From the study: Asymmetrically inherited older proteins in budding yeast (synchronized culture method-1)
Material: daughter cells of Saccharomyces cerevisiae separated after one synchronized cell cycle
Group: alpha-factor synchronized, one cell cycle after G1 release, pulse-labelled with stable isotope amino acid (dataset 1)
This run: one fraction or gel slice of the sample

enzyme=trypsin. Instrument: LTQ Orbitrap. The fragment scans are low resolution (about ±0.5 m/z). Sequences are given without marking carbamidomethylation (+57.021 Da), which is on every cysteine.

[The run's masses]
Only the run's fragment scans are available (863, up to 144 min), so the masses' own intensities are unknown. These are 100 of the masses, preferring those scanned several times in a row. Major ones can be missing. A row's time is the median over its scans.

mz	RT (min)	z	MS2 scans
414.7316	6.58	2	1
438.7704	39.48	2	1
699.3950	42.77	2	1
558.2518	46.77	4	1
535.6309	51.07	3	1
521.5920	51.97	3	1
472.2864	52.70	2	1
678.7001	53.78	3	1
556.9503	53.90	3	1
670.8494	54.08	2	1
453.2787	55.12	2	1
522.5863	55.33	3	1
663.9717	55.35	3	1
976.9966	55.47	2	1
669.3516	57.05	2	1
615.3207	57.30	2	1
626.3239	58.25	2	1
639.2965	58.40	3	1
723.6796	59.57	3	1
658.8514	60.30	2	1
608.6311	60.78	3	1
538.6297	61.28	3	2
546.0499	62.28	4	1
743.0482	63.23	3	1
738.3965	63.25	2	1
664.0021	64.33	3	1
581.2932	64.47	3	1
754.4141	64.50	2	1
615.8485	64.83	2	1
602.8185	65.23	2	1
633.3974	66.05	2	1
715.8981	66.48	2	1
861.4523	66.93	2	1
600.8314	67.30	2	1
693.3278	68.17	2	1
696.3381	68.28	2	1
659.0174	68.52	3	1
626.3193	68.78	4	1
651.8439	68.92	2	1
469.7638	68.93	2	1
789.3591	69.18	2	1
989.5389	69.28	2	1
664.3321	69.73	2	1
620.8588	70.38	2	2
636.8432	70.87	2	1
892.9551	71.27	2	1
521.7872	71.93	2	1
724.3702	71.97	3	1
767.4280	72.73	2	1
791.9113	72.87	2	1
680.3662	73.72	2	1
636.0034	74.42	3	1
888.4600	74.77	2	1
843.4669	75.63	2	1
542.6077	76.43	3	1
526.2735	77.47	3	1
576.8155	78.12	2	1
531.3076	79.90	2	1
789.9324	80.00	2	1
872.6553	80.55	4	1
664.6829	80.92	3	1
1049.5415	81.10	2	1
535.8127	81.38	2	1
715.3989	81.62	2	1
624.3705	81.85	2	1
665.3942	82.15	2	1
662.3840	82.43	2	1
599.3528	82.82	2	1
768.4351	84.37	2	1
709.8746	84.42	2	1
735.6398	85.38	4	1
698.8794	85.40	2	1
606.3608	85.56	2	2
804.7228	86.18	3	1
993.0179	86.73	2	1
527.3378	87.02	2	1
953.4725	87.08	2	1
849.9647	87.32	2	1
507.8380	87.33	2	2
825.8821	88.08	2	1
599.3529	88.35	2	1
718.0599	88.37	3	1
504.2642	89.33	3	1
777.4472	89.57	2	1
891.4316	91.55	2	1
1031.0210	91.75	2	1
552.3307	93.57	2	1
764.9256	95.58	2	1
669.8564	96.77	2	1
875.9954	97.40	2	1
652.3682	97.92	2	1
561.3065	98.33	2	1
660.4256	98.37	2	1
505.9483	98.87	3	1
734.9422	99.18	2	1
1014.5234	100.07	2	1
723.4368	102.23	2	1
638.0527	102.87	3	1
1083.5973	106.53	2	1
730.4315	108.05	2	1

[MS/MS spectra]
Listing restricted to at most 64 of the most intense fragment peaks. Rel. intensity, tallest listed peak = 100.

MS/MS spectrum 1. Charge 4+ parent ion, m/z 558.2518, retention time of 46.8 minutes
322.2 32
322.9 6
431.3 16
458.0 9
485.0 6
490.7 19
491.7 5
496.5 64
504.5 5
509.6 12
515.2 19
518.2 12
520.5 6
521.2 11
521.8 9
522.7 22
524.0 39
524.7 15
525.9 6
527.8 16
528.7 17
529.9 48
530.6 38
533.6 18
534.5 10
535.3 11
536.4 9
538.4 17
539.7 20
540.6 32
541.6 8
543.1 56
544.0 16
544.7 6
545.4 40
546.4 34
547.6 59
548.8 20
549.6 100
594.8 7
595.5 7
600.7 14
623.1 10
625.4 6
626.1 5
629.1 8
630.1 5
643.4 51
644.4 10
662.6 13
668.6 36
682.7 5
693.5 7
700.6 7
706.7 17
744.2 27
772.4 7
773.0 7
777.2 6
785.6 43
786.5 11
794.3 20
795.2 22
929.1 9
Fragment matches: y4 = 431.3 | y6 +PD = 643.4 | y6(2+) = 322.2 | y12(2+) = 693.5 | y16(3+) = 668.6 | y17(3+) +N = 706.7 | b9(2+) = 629.1 | b11(3+) +DD = 496.5 | b12(2+) +T = 794.3 | b15(2+) +PDG = 929.1 | b12-18(2+) = 785.6 | b11(2+) or y7 = 744.2 | y6 13C = 644.4
Candidates, best first:
1. INHWMYHHHDDTPDGINK - very high, 99%
Protein: 3',5'-cyclic-nucleotide phosphodiesterase 2 (PDE2, P06776)

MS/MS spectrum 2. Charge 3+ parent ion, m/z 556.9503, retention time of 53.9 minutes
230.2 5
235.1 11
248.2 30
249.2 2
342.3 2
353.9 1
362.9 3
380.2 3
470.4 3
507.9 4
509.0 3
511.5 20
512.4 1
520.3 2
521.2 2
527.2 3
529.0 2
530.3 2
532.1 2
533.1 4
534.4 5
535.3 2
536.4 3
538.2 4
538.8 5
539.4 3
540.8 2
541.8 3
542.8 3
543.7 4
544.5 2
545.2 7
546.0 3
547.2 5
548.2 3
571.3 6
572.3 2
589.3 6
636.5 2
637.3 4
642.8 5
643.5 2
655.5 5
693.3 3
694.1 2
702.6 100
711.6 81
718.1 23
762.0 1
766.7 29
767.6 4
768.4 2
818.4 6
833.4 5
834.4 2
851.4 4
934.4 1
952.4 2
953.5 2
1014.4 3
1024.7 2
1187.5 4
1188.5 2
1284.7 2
Fragment matches: y2 +TK = 248.2 | y7 = 818.4 | y9(2+) +PV = 507.9 | y12(2+) +YAW = 718.1 | y13(2+) +P = 766.7 | y13(3+) = 511.5 | b2 +HP = 235.1 | b7 = 851.4 | b8 +T = 952.4 | b12(2+) = 711.6 | y2-18 = 230.2 | y5-18 = 571.3 | b3-18 = 380.2 | b5-18 = 637.3 | b7-18 = 833.4 | b12-18(2+) = 702.6 | y5-18 13C = 572.3 | b7-18 13C = 834.4
Candidates, best first:
1. HPYAWPVTKPEDTK - very high, 99%
Protein: Glucose-6-phosphate 1-dehydrogenase (ZWF1, P11412)

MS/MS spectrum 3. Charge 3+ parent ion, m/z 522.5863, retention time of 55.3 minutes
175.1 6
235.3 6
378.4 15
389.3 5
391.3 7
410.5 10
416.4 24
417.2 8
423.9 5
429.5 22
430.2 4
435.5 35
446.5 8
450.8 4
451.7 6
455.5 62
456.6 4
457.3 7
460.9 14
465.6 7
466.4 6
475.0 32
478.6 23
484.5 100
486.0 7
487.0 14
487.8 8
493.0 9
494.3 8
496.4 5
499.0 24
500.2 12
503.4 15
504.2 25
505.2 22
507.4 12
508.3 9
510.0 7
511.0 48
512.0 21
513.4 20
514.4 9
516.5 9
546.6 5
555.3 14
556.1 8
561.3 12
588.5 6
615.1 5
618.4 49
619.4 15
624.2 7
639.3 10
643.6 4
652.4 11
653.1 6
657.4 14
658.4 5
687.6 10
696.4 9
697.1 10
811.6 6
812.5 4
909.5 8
Fragment matches: y1 +R = 175.1 | y3 +TD = 391.3 | y4 +I = 504.2 | y5 +G = 561.3 | y6 +G = 618.4 | y7(2+) +H = 378.4 | y9 +PG = 909.5 | y9(2+) = 455.5 | y11(2+) +SI = 555.3 | y12(3+) +H = 416.4 | y13(2+) +G = 652.4 | y13(3+) = 435.5 | y14(3+) +F = 484.5 | b4 = 457.3 | b6 +SI = 657.4 | b9(2+) +PGH = 475.0 | b10(2+) +G = 503.4 | b12(2+) +GI = 588.5 | b14(2+) +TD = 696.4 | b14-18(2+) = 687.6 | a2 = 235.3 | y6 13C = 619.4 | b6 13C = 658.4
Candidates, best first:
1. DFGHSIPGHGGITDR - very high, 99%
Protein: Phosphatidate cytidylyltransferase (CDS1, P38221)

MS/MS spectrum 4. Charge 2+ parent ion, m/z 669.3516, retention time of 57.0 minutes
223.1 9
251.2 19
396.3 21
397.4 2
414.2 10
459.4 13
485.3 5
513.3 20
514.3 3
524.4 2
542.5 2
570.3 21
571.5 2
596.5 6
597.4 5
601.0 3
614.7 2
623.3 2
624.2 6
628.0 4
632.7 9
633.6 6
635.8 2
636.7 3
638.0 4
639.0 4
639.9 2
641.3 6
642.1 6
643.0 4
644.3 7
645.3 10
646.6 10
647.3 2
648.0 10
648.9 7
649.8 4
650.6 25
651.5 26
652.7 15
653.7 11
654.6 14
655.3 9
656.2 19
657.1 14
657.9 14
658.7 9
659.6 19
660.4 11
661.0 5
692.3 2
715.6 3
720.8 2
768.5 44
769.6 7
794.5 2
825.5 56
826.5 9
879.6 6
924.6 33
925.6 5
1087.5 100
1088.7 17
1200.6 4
Fragment matches: y4 = 459.4 | y7 +PPD = 768.5 | y8 +G = 825.5 | y9 +V = 924.6 | y10 +Y = 1087.5 | y11 +I = 1200.6 | y11(2+) = 601.0 | b2 +HI = 251.2 | b3 +Y = 414.2 | b4 +V = 513.3 | b5 +G = 570.3 | b8 +PPD = 879.6 | b3-18 = 396.3 | a2 = 223.1 | a4 = 485.3 | a5 = 542.5 | b3-18 13C = 397.4 | b4 13C = 514.3 | b5 13C = 571.5 | y7 13C = 769.6 | y8 13C = 826.5 | y9 13C = 925.6 | y10 13C = 1088.7
Candidates, best first:
1. HIYVGPPDVNAR - very high, 99%
Protein: ATPase family gene 2 protein (AFG2, P32794)

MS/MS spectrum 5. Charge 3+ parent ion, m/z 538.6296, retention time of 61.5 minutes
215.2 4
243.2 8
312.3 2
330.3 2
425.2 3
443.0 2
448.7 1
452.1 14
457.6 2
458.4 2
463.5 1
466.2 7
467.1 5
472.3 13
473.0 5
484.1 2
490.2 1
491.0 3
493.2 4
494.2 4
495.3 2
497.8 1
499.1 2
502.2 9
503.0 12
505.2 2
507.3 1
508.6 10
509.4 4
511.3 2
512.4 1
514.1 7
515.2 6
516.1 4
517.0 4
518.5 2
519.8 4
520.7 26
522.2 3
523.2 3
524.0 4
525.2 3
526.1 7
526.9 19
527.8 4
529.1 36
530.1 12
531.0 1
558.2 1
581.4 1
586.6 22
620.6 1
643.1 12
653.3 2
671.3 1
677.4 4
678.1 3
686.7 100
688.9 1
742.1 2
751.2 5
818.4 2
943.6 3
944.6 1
Fragment matches: y9 = 943.6 | y9(2+) = 472.3 | y10(2+) +I = 529.1 | y11(2+) +D = 586.6 | y12(2+) +L = 643.1 | y13(2+) +S = 686.7 | b2 +LE = 243.2 | y13-18(3+) = 452.1 | b4-18 = 425.2 | b10-18(2+) = 508.6 | a2 = 215.2 | y9 13C = 944.6
Candidates, best first:
1. LESLDIPAGHHVAVR - very high, 99%
Protein: Plasma membrane-associated coenzyme Q6 reductase PGA3 (PGA3, Q12746)

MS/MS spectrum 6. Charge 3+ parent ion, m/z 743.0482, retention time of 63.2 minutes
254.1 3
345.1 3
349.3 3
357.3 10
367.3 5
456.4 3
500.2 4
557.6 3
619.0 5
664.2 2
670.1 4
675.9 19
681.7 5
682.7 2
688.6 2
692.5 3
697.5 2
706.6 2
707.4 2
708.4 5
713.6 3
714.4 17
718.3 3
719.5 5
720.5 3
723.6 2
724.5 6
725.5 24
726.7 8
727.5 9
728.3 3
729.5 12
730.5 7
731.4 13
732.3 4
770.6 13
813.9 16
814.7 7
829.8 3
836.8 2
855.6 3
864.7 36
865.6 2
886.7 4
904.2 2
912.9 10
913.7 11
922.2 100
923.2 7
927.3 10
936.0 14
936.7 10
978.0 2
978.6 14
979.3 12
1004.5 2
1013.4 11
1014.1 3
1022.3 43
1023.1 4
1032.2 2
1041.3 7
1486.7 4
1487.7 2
Fragment matches: y11(2+) = 619.0 | y14(2+) +SSE = 770.6 | y15(2+) +S = 813.9 | y16(2+) +T = 864.7 | y17(2+) +D = 922.2 | y18(2+) +I = 978.6 | y19(2+) +S = 1022.3 | y20(3+) +P = 714.4 | b5 = 500.2 | y17-18(2+) = 912.9 | y19-18(3+) = 675.9 | b3-18 = 254.1 | b4-18 = 367.3 | a4 = 357.3 | y19-18(2+) or y19-17(2+) = 1013.4
Candidates, best first:
1. SPSIDTSSSESNSLHHVVPIK[Label:13C(6)] - high, 90%
Protein: Transposon Ty1-ER2 Gag-Pol polyprotein (TY1B-ER2, Q03619) (or a close relative)

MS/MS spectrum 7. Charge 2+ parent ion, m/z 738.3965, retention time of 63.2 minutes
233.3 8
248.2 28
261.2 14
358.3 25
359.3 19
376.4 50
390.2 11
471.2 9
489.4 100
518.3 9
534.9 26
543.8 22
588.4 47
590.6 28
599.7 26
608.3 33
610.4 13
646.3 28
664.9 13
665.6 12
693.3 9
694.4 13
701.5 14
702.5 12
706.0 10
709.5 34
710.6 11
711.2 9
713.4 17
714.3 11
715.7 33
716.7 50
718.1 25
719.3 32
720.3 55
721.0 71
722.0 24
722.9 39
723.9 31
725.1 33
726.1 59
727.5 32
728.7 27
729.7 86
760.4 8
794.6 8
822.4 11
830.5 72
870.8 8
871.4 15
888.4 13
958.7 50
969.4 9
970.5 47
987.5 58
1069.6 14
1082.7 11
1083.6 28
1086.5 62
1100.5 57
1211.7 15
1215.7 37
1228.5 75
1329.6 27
Fragment matches: y2 +TK = 248.2 | y3 +Q = 376.4 | y4 +L = 489.4 | y5 +V = 588.4 | y6 +Q = 716.7 | y7 +N = 830.5 | y8 +Q = 958.7 | y9 +Q = 1086.5 | y9(2+) = 543.8 | y10 +E = 1215.7 | y10(2+) = 608.3 | y11(2+) +L = 664.9 | b2 +FL = 261.2 | b3 +E = 390.2 | b4 +Q = 518.3 | b5 +Q = 646.3 | b6 +N = 760.4 | b7 +Q = 888.4 | b8 +V = 987.5 | b9 +L = 1100.5 | b10 +Q = 1228.5 | b11 +T = 1329.6 | y3-18 = 358.3 | y9-17 = 1069.6 | b7-17 = 871.4 | b8-18 = 969.4 | b9-18 = 1082.7 | b9-17 = 1083.6 | b10-17 = 1211.7 | a2 = 233.3 | precursor-18(2+) = 729.7
Candidates, best first:
1. FLEQQNQVLQTK - very high, 99%
Protein: Keratin, type II cytoskeletal 1 (KRT1, P04264, Homo sapiens) (or a close relative), a common contaminant

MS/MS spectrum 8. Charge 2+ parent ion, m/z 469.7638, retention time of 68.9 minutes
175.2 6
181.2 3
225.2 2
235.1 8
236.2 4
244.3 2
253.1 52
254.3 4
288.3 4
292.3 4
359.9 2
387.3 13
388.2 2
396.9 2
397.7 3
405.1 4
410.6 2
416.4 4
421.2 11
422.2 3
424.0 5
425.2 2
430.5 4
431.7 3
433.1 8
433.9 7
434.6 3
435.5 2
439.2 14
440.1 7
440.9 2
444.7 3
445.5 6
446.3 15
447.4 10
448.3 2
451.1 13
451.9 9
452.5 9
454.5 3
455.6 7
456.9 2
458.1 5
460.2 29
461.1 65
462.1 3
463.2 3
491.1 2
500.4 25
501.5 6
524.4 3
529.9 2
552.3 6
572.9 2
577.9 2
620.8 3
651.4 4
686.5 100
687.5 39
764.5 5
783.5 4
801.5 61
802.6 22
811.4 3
Fragment matches: y1 +R = 175.2 | y2 +L = 288.3 | y3 +V = 387.3 | y4 +I = 500.4 | y5 +W = 686.5 | y6 +D = 801.5 | b2 +HD = 253.1 | b3 +W = 439.2 | b4 +I = 552.3 | b5 +V = 651.4 | b6 +L = 764.5 | y6-18 = 783.5 | b2-18 = 235.1 | b3-18 = 421.2 | a2 = 225.2 | a4 = 524.4 | precursor-18(2+) = 461.1 | y3 13C = 388.2 | y4 13C = 501.5 | y5 13C = 687.5 | y6 13C = 802.6
Candidates, best first:
1. HDWIVLR - very high, 99%
Protein: Holocytochrome-c synthase (CYC3, P06182)

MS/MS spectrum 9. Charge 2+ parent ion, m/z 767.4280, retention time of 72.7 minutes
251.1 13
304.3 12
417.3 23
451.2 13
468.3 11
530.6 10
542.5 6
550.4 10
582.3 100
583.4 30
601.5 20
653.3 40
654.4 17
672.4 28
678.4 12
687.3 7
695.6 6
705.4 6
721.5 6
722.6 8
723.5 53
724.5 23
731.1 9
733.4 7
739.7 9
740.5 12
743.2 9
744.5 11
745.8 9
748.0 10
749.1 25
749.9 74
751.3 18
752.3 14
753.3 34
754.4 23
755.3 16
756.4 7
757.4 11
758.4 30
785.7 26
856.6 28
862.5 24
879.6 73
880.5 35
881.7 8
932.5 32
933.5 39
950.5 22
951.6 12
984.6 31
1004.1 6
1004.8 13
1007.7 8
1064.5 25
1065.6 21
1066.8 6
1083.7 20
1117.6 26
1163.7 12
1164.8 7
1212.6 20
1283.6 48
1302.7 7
Fragment matches: y4 = 417.3 | y5 +I = 530.6 | y6 +A = 601.5 | y7 +A = 672.4 | y8 +I = 785.7 | y9 +A = 856.6 | y10 +Q = 984.6 | y11 +V = 1083.7 | y11(2+) = 542.5 | y12 +E = 1212.6 | y13 +A = 1283.6 | b2 +HL = 251.1 | b4 +AE = 451.2 | b5 +V = 550.4 | b6 +Q = 678.4 | b8 +AI = 862.5 | b9 +A = 933.5 | b11 +AI = 1117.6 | b13 +GQ = 1302.7 | b3-18 = 304.3 | a7 = 721.5 | precursor-18(2+) = 758.4
Candidates, best first:
1. HLAEVQAIAAIGQGR - very high, 99%
Protein: Glutamate 5-kinase (PRO1, P32264)

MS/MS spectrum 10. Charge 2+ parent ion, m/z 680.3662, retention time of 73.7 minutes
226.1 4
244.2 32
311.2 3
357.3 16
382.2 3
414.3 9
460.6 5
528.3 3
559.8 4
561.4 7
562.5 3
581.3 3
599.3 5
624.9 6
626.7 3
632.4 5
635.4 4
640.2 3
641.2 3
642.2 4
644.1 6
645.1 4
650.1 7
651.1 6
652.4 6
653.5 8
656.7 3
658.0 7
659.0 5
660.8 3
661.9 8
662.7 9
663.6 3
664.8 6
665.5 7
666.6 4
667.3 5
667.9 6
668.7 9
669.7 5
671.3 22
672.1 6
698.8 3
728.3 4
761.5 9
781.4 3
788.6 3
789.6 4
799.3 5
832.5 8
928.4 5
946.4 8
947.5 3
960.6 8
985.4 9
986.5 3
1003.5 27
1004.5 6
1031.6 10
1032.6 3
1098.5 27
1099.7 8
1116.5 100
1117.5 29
Fragment matches: y2 +PK = 244.2 | y3 +I = 357.3 | y4 +G = 414.3 | y5 +F = 561.4 | y6 +A = 632.4 | y7 +E = 761.5 | y8 +A = 832.5 | y9 +Q = 960.6 | y10 +A = 1031.6 | b6 = 528.3 | b7 +A = 599.3 | b8 +E = 728.3 | b10 +AF = 946.4 | b11 +G = 1003.5 | b12 +I = 1116.5 | b4-18 = 311.2 | b5-18 = 382.2 | b7-18 = 581.3 | b9-18 = 781.4 | b11-18 = 985.4 | b12-18 = 1098.5 | precursor-18(2+) = 671.3 | y5 13C = 562.5 | b10 13C = 947.5 | b11 13C = 1004.5 | y10 13C = 1032.6 | b12 13C = 1117.5
Candidates, best first:
1. GATVAQAEAFGIPK - very high, 99%
Protein: DNA-directed RNA polymerase I subunit RPA49 (RPA49, Q01080)

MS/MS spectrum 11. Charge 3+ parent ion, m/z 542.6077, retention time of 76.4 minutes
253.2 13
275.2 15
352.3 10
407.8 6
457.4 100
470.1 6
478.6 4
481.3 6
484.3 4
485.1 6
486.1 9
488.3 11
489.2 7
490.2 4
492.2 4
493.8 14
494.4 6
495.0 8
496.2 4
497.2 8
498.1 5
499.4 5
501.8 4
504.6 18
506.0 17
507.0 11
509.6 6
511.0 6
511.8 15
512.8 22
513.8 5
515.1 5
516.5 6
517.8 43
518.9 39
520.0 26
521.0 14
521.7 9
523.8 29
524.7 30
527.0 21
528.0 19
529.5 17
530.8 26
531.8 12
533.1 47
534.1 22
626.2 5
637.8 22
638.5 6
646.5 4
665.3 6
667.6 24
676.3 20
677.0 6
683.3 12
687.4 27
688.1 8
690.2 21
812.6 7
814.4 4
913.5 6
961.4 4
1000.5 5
Fragment matches: y3 +AGK = 275.2 | y6 +HVD = 626.2 | y7 +G = 683.3 | y8 +M = 814.4 | y8(2+) = 407.8 | y9 +F = 961.4 | y9(2+) = 481.3 | y12(2+) +SLI = 637.8 | y13(2+) +V = 687.4 | y14(3+) +H = 504.6 | b2 +DH = 253.2 | b3 +V = 352.3 | b6 +SLI = 665.3 | b7 +F = 812.6 | b9 +MG = 1000.5 | b12(2+) +HVD = 676.3 | b12-18(2+) = 667.6
Candidates, best first:
1. DHVSLIFMGHVDAGK - very high, 99%
Protein: Eukaryotic peptide chain release factor GTP-binding subunit (SUP35, P05453)

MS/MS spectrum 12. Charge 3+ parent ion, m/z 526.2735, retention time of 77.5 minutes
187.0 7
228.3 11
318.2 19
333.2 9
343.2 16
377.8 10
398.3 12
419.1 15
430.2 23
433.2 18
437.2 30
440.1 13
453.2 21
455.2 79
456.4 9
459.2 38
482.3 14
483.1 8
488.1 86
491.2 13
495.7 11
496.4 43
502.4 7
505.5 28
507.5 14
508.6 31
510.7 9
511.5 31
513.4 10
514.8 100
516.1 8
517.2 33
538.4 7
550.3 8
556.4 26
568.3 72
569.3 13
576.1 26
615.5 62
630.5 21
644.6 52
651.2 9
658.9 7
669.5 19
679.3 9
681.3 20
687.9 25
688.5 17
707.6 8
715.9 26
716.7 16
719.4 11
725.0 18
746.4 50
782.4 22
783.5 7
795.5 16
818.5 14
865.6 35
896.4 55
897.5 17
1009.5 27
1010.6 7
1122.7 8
Fragment matches: y3 +GNK = 318.2 | y4 +H = 455.2 | y4(2+) = 228.3 | y5 +L = 568.3 | y6 +I = 681.3 | y7 +N = 795.5 | y7(2+) = 398.3 | y9(2+) +LL = 511.5 | y10(2+) +E = 576.1 | y11(2+) +H = 644.6 | y11(3+) = 430.2 | y12(2+) +S = 687.9 | y12(3+) = 459.2 | y13(3+) +S = 488.1 | b5 = 556.4 | b7 +LL = 782.4 | b8 +N = 896.4 | b9 +I = 1009.5 | b9(2+) = 505.5 | b10 +L = 1122.7 | b11(2+) +H = 630.5 | b12(2+) +G = 658.9 | b13(2+) +N = 715.9 | y4-18 = 437.2 | y5-18 = 550.3 | y9-18(2+) = 502.4 | b6-18 = 651.2 | b9-18(2+) = 496.4 | y4 13C = 456.4 | y5 13C = 569.3 | b7 13C = 783.5 | b8 13C = 897.5 | b9 13C = 1010.6
Candidates, best first:
1. DSSHELLNILHGNK - very high, 99%
Protein: m7GpppN-mRNA hydrolase (DCP2, P53550)

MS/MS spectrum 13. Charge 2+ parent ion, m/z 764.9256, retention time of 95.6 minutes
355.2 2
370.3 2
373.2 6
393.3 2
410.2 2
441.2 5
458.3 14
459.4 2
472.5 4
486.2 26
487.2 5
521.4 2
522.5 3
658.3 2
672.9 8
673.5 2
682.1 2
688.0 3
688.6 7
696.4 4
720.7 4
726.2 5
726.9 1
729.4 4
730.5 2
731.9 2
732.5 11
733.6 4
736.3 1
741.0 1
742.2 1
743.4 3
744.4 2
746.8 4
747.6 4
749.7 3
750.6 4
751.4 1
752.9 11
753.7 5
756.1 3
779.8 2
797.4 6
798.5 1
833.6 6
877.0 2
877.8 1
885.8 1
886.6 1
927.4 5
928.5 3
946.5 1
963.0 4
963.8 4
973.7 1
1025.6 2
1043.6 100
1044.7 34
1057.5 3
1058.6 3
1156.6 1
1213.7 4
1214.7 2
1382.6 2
Fragment matches: y6 = 732.5 | y7 +T = 833.6 | y9 +PL = 1043.6 | y9(2+) = 522.5 | y11 +GL = 1213.7 | y12(2+) +M = 672.9 | y13(2+) +I = 729.4 | b4 = 373.2 | b5 +L = 486.2 | b7 +PL = 696.4 | b8 +T = 797.4 | b10 +PY = 1057.5 | y9-18 = 1025.6 | a5 = 458.3 | precursor-18(2+) = 756.1 | b5 13C = 487.2 | y6 13C = 733.6 | b8 13C = 798.5 | y9 13C = 1044.7 | b10 13C = 1058.6 | y11 13C = 1214.7
Candidates, best first:
1. AIMGLPLTPYPVEK - very high, 99%
Protein: Multifunctional protein URA2 (URA2, P07259)

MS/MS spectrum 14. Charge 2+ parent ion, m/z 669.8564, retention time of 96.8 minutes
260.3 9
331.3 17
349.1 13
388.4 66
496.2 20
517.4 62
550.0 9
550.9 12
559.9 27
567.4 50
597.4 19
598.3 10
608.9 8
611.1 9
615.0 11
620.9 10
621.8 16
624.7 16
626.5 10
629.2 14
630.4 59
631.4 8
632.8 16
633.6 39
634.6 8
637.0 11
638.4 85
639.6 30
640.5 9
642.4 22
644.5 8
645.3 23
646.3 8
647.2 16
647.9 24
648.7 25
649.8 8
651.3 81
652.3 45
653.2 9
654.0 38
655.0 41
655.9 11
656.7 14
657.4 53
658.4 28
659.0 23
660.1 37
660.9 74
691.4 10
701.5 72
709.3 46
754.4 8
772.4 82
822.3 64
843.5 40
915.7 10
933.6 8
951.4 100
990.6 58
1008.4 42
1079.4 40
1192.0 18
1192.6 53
Fragment matches: y2 +LK = 260.3 | y3 +A = 331.3 | y4 +G = 388.4 | y5 +E = 517.4 | y6 +L = 630.4 | y7 +A = 701.5 | y8 +A = 772.4 | y9 +A = 843.5 | y10 +F = 990.6 | y11(2+) +Q = 559.9 | b3 +GYQ = 349.1 | b4 +F = 496.2 | b5 +A = 567.4 | b6 +A = 638.4 | b7 +A = 709.3 | b8 +L = 822.3 | b9 +E = 951.4 | b10 +G = 1008.4 | b11 +A = 1079.4 | b12 +L = 1192.6 | y8-18 = 754.4 | b7-18 = 691.4 | b9-18 = 933.6 | precursor-18(2+) = 660.9 | y6 13C = 631.4 | b6 13C = 639.6
Candidates, best first:
1. GYQFAAALEGALK - very high, 99%
Protein: Glutamine--fructose-6-phosphate aminotransferase [isomerizing] (GFA1, P14742)

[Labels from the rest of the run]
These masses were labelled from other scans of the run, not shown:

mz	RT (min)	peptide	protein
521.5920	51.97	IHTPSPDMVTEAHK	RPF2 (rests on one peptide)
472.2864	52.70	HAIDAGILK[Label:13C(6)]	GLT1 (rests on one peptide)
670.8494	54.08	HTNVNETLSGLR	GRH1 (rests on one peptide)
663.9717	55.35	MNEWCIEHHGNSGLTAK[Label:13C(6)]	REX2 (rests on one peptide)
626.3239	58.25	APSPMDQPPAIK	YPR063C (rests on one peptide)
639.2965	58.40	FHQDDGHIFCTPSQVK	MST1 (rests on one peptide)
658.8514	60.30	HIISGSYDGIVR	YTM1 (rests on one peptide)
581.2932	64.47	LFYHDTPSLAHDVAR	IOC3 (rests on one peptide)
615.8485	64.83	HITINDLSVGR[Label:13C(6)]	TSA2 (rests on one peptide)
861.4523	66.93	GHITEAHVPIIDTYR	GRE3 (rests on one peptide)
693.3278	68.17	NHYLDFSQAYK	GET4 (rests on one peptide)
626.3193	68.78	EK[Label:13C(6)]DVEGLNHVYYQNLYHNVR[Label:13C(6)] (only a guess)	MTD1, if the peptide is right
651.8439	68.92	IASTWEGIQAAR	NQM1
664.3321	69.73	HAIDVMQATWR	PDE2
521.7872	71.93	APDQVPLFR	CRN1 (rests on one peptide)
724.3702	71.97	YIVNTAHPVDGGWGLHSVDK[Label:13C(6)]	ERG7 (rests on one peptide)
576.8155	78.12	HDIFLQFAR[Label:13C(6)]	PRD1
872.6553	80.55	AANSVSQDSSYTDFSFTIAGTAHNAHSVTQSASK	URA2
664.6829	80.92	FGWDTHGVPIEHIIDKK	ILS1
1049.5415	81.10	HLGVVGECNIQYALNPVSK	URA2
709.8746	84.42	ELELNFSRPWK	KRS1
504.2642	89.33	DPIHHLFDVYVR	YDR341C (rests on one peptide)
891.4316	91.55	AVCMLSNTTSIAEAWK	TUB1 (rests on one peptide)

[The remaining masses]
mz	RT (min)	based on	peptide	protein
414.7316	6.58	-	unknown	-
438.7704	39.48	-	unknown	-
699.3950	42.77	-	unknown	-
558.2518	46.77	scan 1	INHWMYHHHDDTPDGINK	PDE2
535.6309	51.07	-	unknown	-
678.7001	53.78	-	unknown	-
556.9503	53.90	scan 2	HPYAWPVTKPEDTK	ZWF1
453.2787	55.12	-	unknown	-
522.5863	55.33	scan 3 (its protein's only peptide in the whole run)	DFGHSIPGHGGITDR	CDS1 (rests on one peptide)
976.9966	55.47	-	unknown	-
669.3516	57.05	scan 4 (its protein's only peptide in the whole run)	HIYVGPPDVNAR	AFG2 (rests on one peptide)
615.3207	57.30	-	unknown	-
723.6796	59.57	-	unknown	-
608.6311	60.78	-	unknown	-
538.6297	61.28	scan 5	LESLDIPAGHHVAVR	PGA3
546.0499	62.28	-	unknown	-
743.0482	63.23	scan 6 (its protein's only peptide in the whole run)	SPSIDTSSSESNSLHHVVPIK[Label:13C(6)]	TY1B-ER2 (or a close relative) (rests on one peptide)
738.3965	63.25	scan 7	FLEQQNQVLQTK	KRT1 of Homo sapiens (or a close relative), a contaminant
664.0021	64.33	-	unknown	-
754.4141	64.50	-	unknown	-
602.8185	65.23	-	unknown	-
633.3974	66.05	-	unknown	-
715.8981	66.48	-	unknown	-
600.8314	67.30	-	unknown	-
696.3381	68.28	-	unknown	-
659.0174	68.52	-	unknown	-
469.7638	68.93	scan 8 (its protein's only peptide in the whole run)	HDWIVLR	CYC3 (rests on one peptide)
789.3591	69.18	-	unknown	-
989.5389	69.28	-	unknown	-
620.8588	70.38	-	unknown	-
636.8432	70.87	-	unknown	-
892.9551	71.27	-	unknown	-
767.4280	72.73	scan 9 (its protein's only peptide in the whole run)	HLAEVQAIAAIGQGR	PRO1 (rests on one peptide)
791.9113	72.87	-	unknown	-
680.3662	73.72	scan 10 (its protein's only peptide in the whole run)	GATVAQAEAFGIPK	RPA49 (rests on one peptide)
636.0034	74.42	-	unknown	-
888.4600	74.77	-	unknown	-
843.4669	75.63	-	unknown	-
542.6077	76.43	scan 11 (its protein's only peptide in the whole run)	DHVSLIFMGHVDAGK	SUP35 (rests on one peptide)
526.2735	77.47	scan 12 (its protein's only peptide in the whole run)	DSSHELLNILHGNK	DCP2 (rests on one peptide)
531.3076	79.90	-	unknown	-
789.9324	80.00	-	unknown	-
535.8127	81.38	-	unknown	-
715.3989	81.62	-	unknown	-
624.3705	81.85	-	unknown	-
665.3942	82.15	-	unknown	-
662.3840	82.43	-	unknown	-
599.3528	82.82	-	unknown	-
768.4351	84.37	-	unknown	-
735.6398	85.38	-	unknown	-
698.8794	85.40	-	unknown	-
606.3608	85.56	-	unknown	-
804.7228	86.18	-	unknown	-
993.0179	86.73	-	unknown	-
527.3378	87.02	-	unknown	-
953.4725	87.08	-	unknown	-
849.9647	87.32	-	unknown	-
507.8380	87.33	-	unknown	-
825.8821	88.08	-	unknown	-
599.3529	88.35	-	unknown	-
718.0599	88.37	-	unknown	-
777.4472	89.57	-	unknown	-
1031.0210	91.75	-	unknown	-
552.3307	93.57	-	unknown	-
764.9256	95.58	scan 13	AIMGLPLTPYPVEK	URA2
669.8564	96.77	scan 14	GYQFAAALEGALK	GFA1
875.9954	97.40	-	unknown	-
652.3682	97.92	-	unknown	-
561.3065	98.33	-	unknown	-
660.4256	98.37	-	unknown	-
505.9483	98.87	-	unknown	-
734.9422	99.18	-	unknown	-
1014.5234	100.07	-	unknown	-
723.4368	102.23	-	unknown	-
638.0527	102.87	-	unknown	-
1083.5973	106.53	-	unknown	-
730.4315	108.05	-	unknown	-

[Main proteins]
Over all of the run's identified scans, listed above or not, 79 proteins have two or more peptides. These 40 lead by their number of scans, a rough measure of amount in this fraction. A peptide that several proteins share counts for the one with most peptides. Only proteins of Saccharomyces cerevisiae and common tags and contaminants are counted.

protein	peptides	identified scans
Enolase 2 (ENO2, P00925)	2	10
Elongation factor 2 (EFT1, P32324)	6	7
Fatty acid synthase subunit beta (FAS1, P07149)	6	7
Phosphoglycerate kinase (PGK1, P00560)	5	7
Fructose-bisphosphate aldolase (FBA1, P14540)	2	6
Multifunctional protein URA2 (URA2, P07259)	4	5
Elongation factor 1-alpha (TEF1, P02994)	3	5
Pyruvate decarboxylase isozyme 1 (PDC1, P06169)	2	5
Fatty acid synthase subunit alpha (FAS2, P19097)	4	4
Pyruvate kinase 1 (CDC19, P00549)	4	4
Ribosome-associated molecular chaperone SSB2 (SSB2, P40150)	3	4
Serine hydroxymethyltransferase, cytosolic (SHM2, P37291)	3	4
Heat shock protein SSA2 (SSA2, P10592) (or a close relative)	3	4
Keratin, type I cytoskeletal 10 (KRT10, P13645, Homo sapiens), a common contaminant	2	4
Cystathionine beta-synthase (CYS4, P32582)	3	3
Serine hydroxymethyltransferase, mitochondrial (SHM1, P37292)	3	3
Lysine--tRNA ligase, cytoplasmic (KRS1, P15180)	3	3
Importin subunit beta-4 (KAP123, P40069)	3	3
ATP-dependent 6-phosphofructokinase subunit alpha (PFK1, P16861)	3	3
Hexokinase-2 (HXK2, P04807)	3	3
Adenosylhomocysteinase (SAH1, P39954)	3	3
Ketol-acid reductoisomerase, mitochondrial (ILV5, P06168)	3	3
Magnesium-activated aldehyde dehydrogenase, cytosolic (ALD6, P54115)	3	3
ATP synthase subunit beta, mitochondrial (ATP2, P00830)	3	3
Acetyl-CoA carboxylase (ACC1, Q00955)	2	3
3-isopropylmalate dehydratase (LEU1, P07264)	2	3
NADP-dependent alcohol dehydrogenase 6 (ADH6, Q04894)	2	3
Transposon Ty1-GR1 Gag-Pol polyprotein (TY1B-GR1, Q12141) (or a close relative)	2	3
Glutathione reductase (GLR1, P41921)	2	3
Glucose-6-phosphate 1-dehydrogenase (ZWF1, P11412)	2	3
ATP-dependent molecular chaperone HSC82 (HSC82, P15108)	2	3
Phosphoglycerate mutase 1 (GPM1, P00950)	2	3
Dihydroxy-acid dehydratase, mitochondrial (ILV3, P39522)	2	3
Methylenetetrahydrofolate dehydrogenase [NAD(+)] (MTD1, Q02046)	2	3
NADH-cytochrome b5 reductase 1 (CBR1, P38626)	2	3
Large ribosomal subunit protein uL11A (RPL12A, P0CX53)	2	3
Large ribosomal subunit protein uL14A (RPL23A, P0CX41)	2	3
Plasma membrane-associated coenzyme Q6 reductase PGA3 (PGA3, Q12746)	2	3
Transaldolase NQM1 (NQM1, P53228)	2	3
Protein disulfide-isomerase (PDI1, P17967)	2	2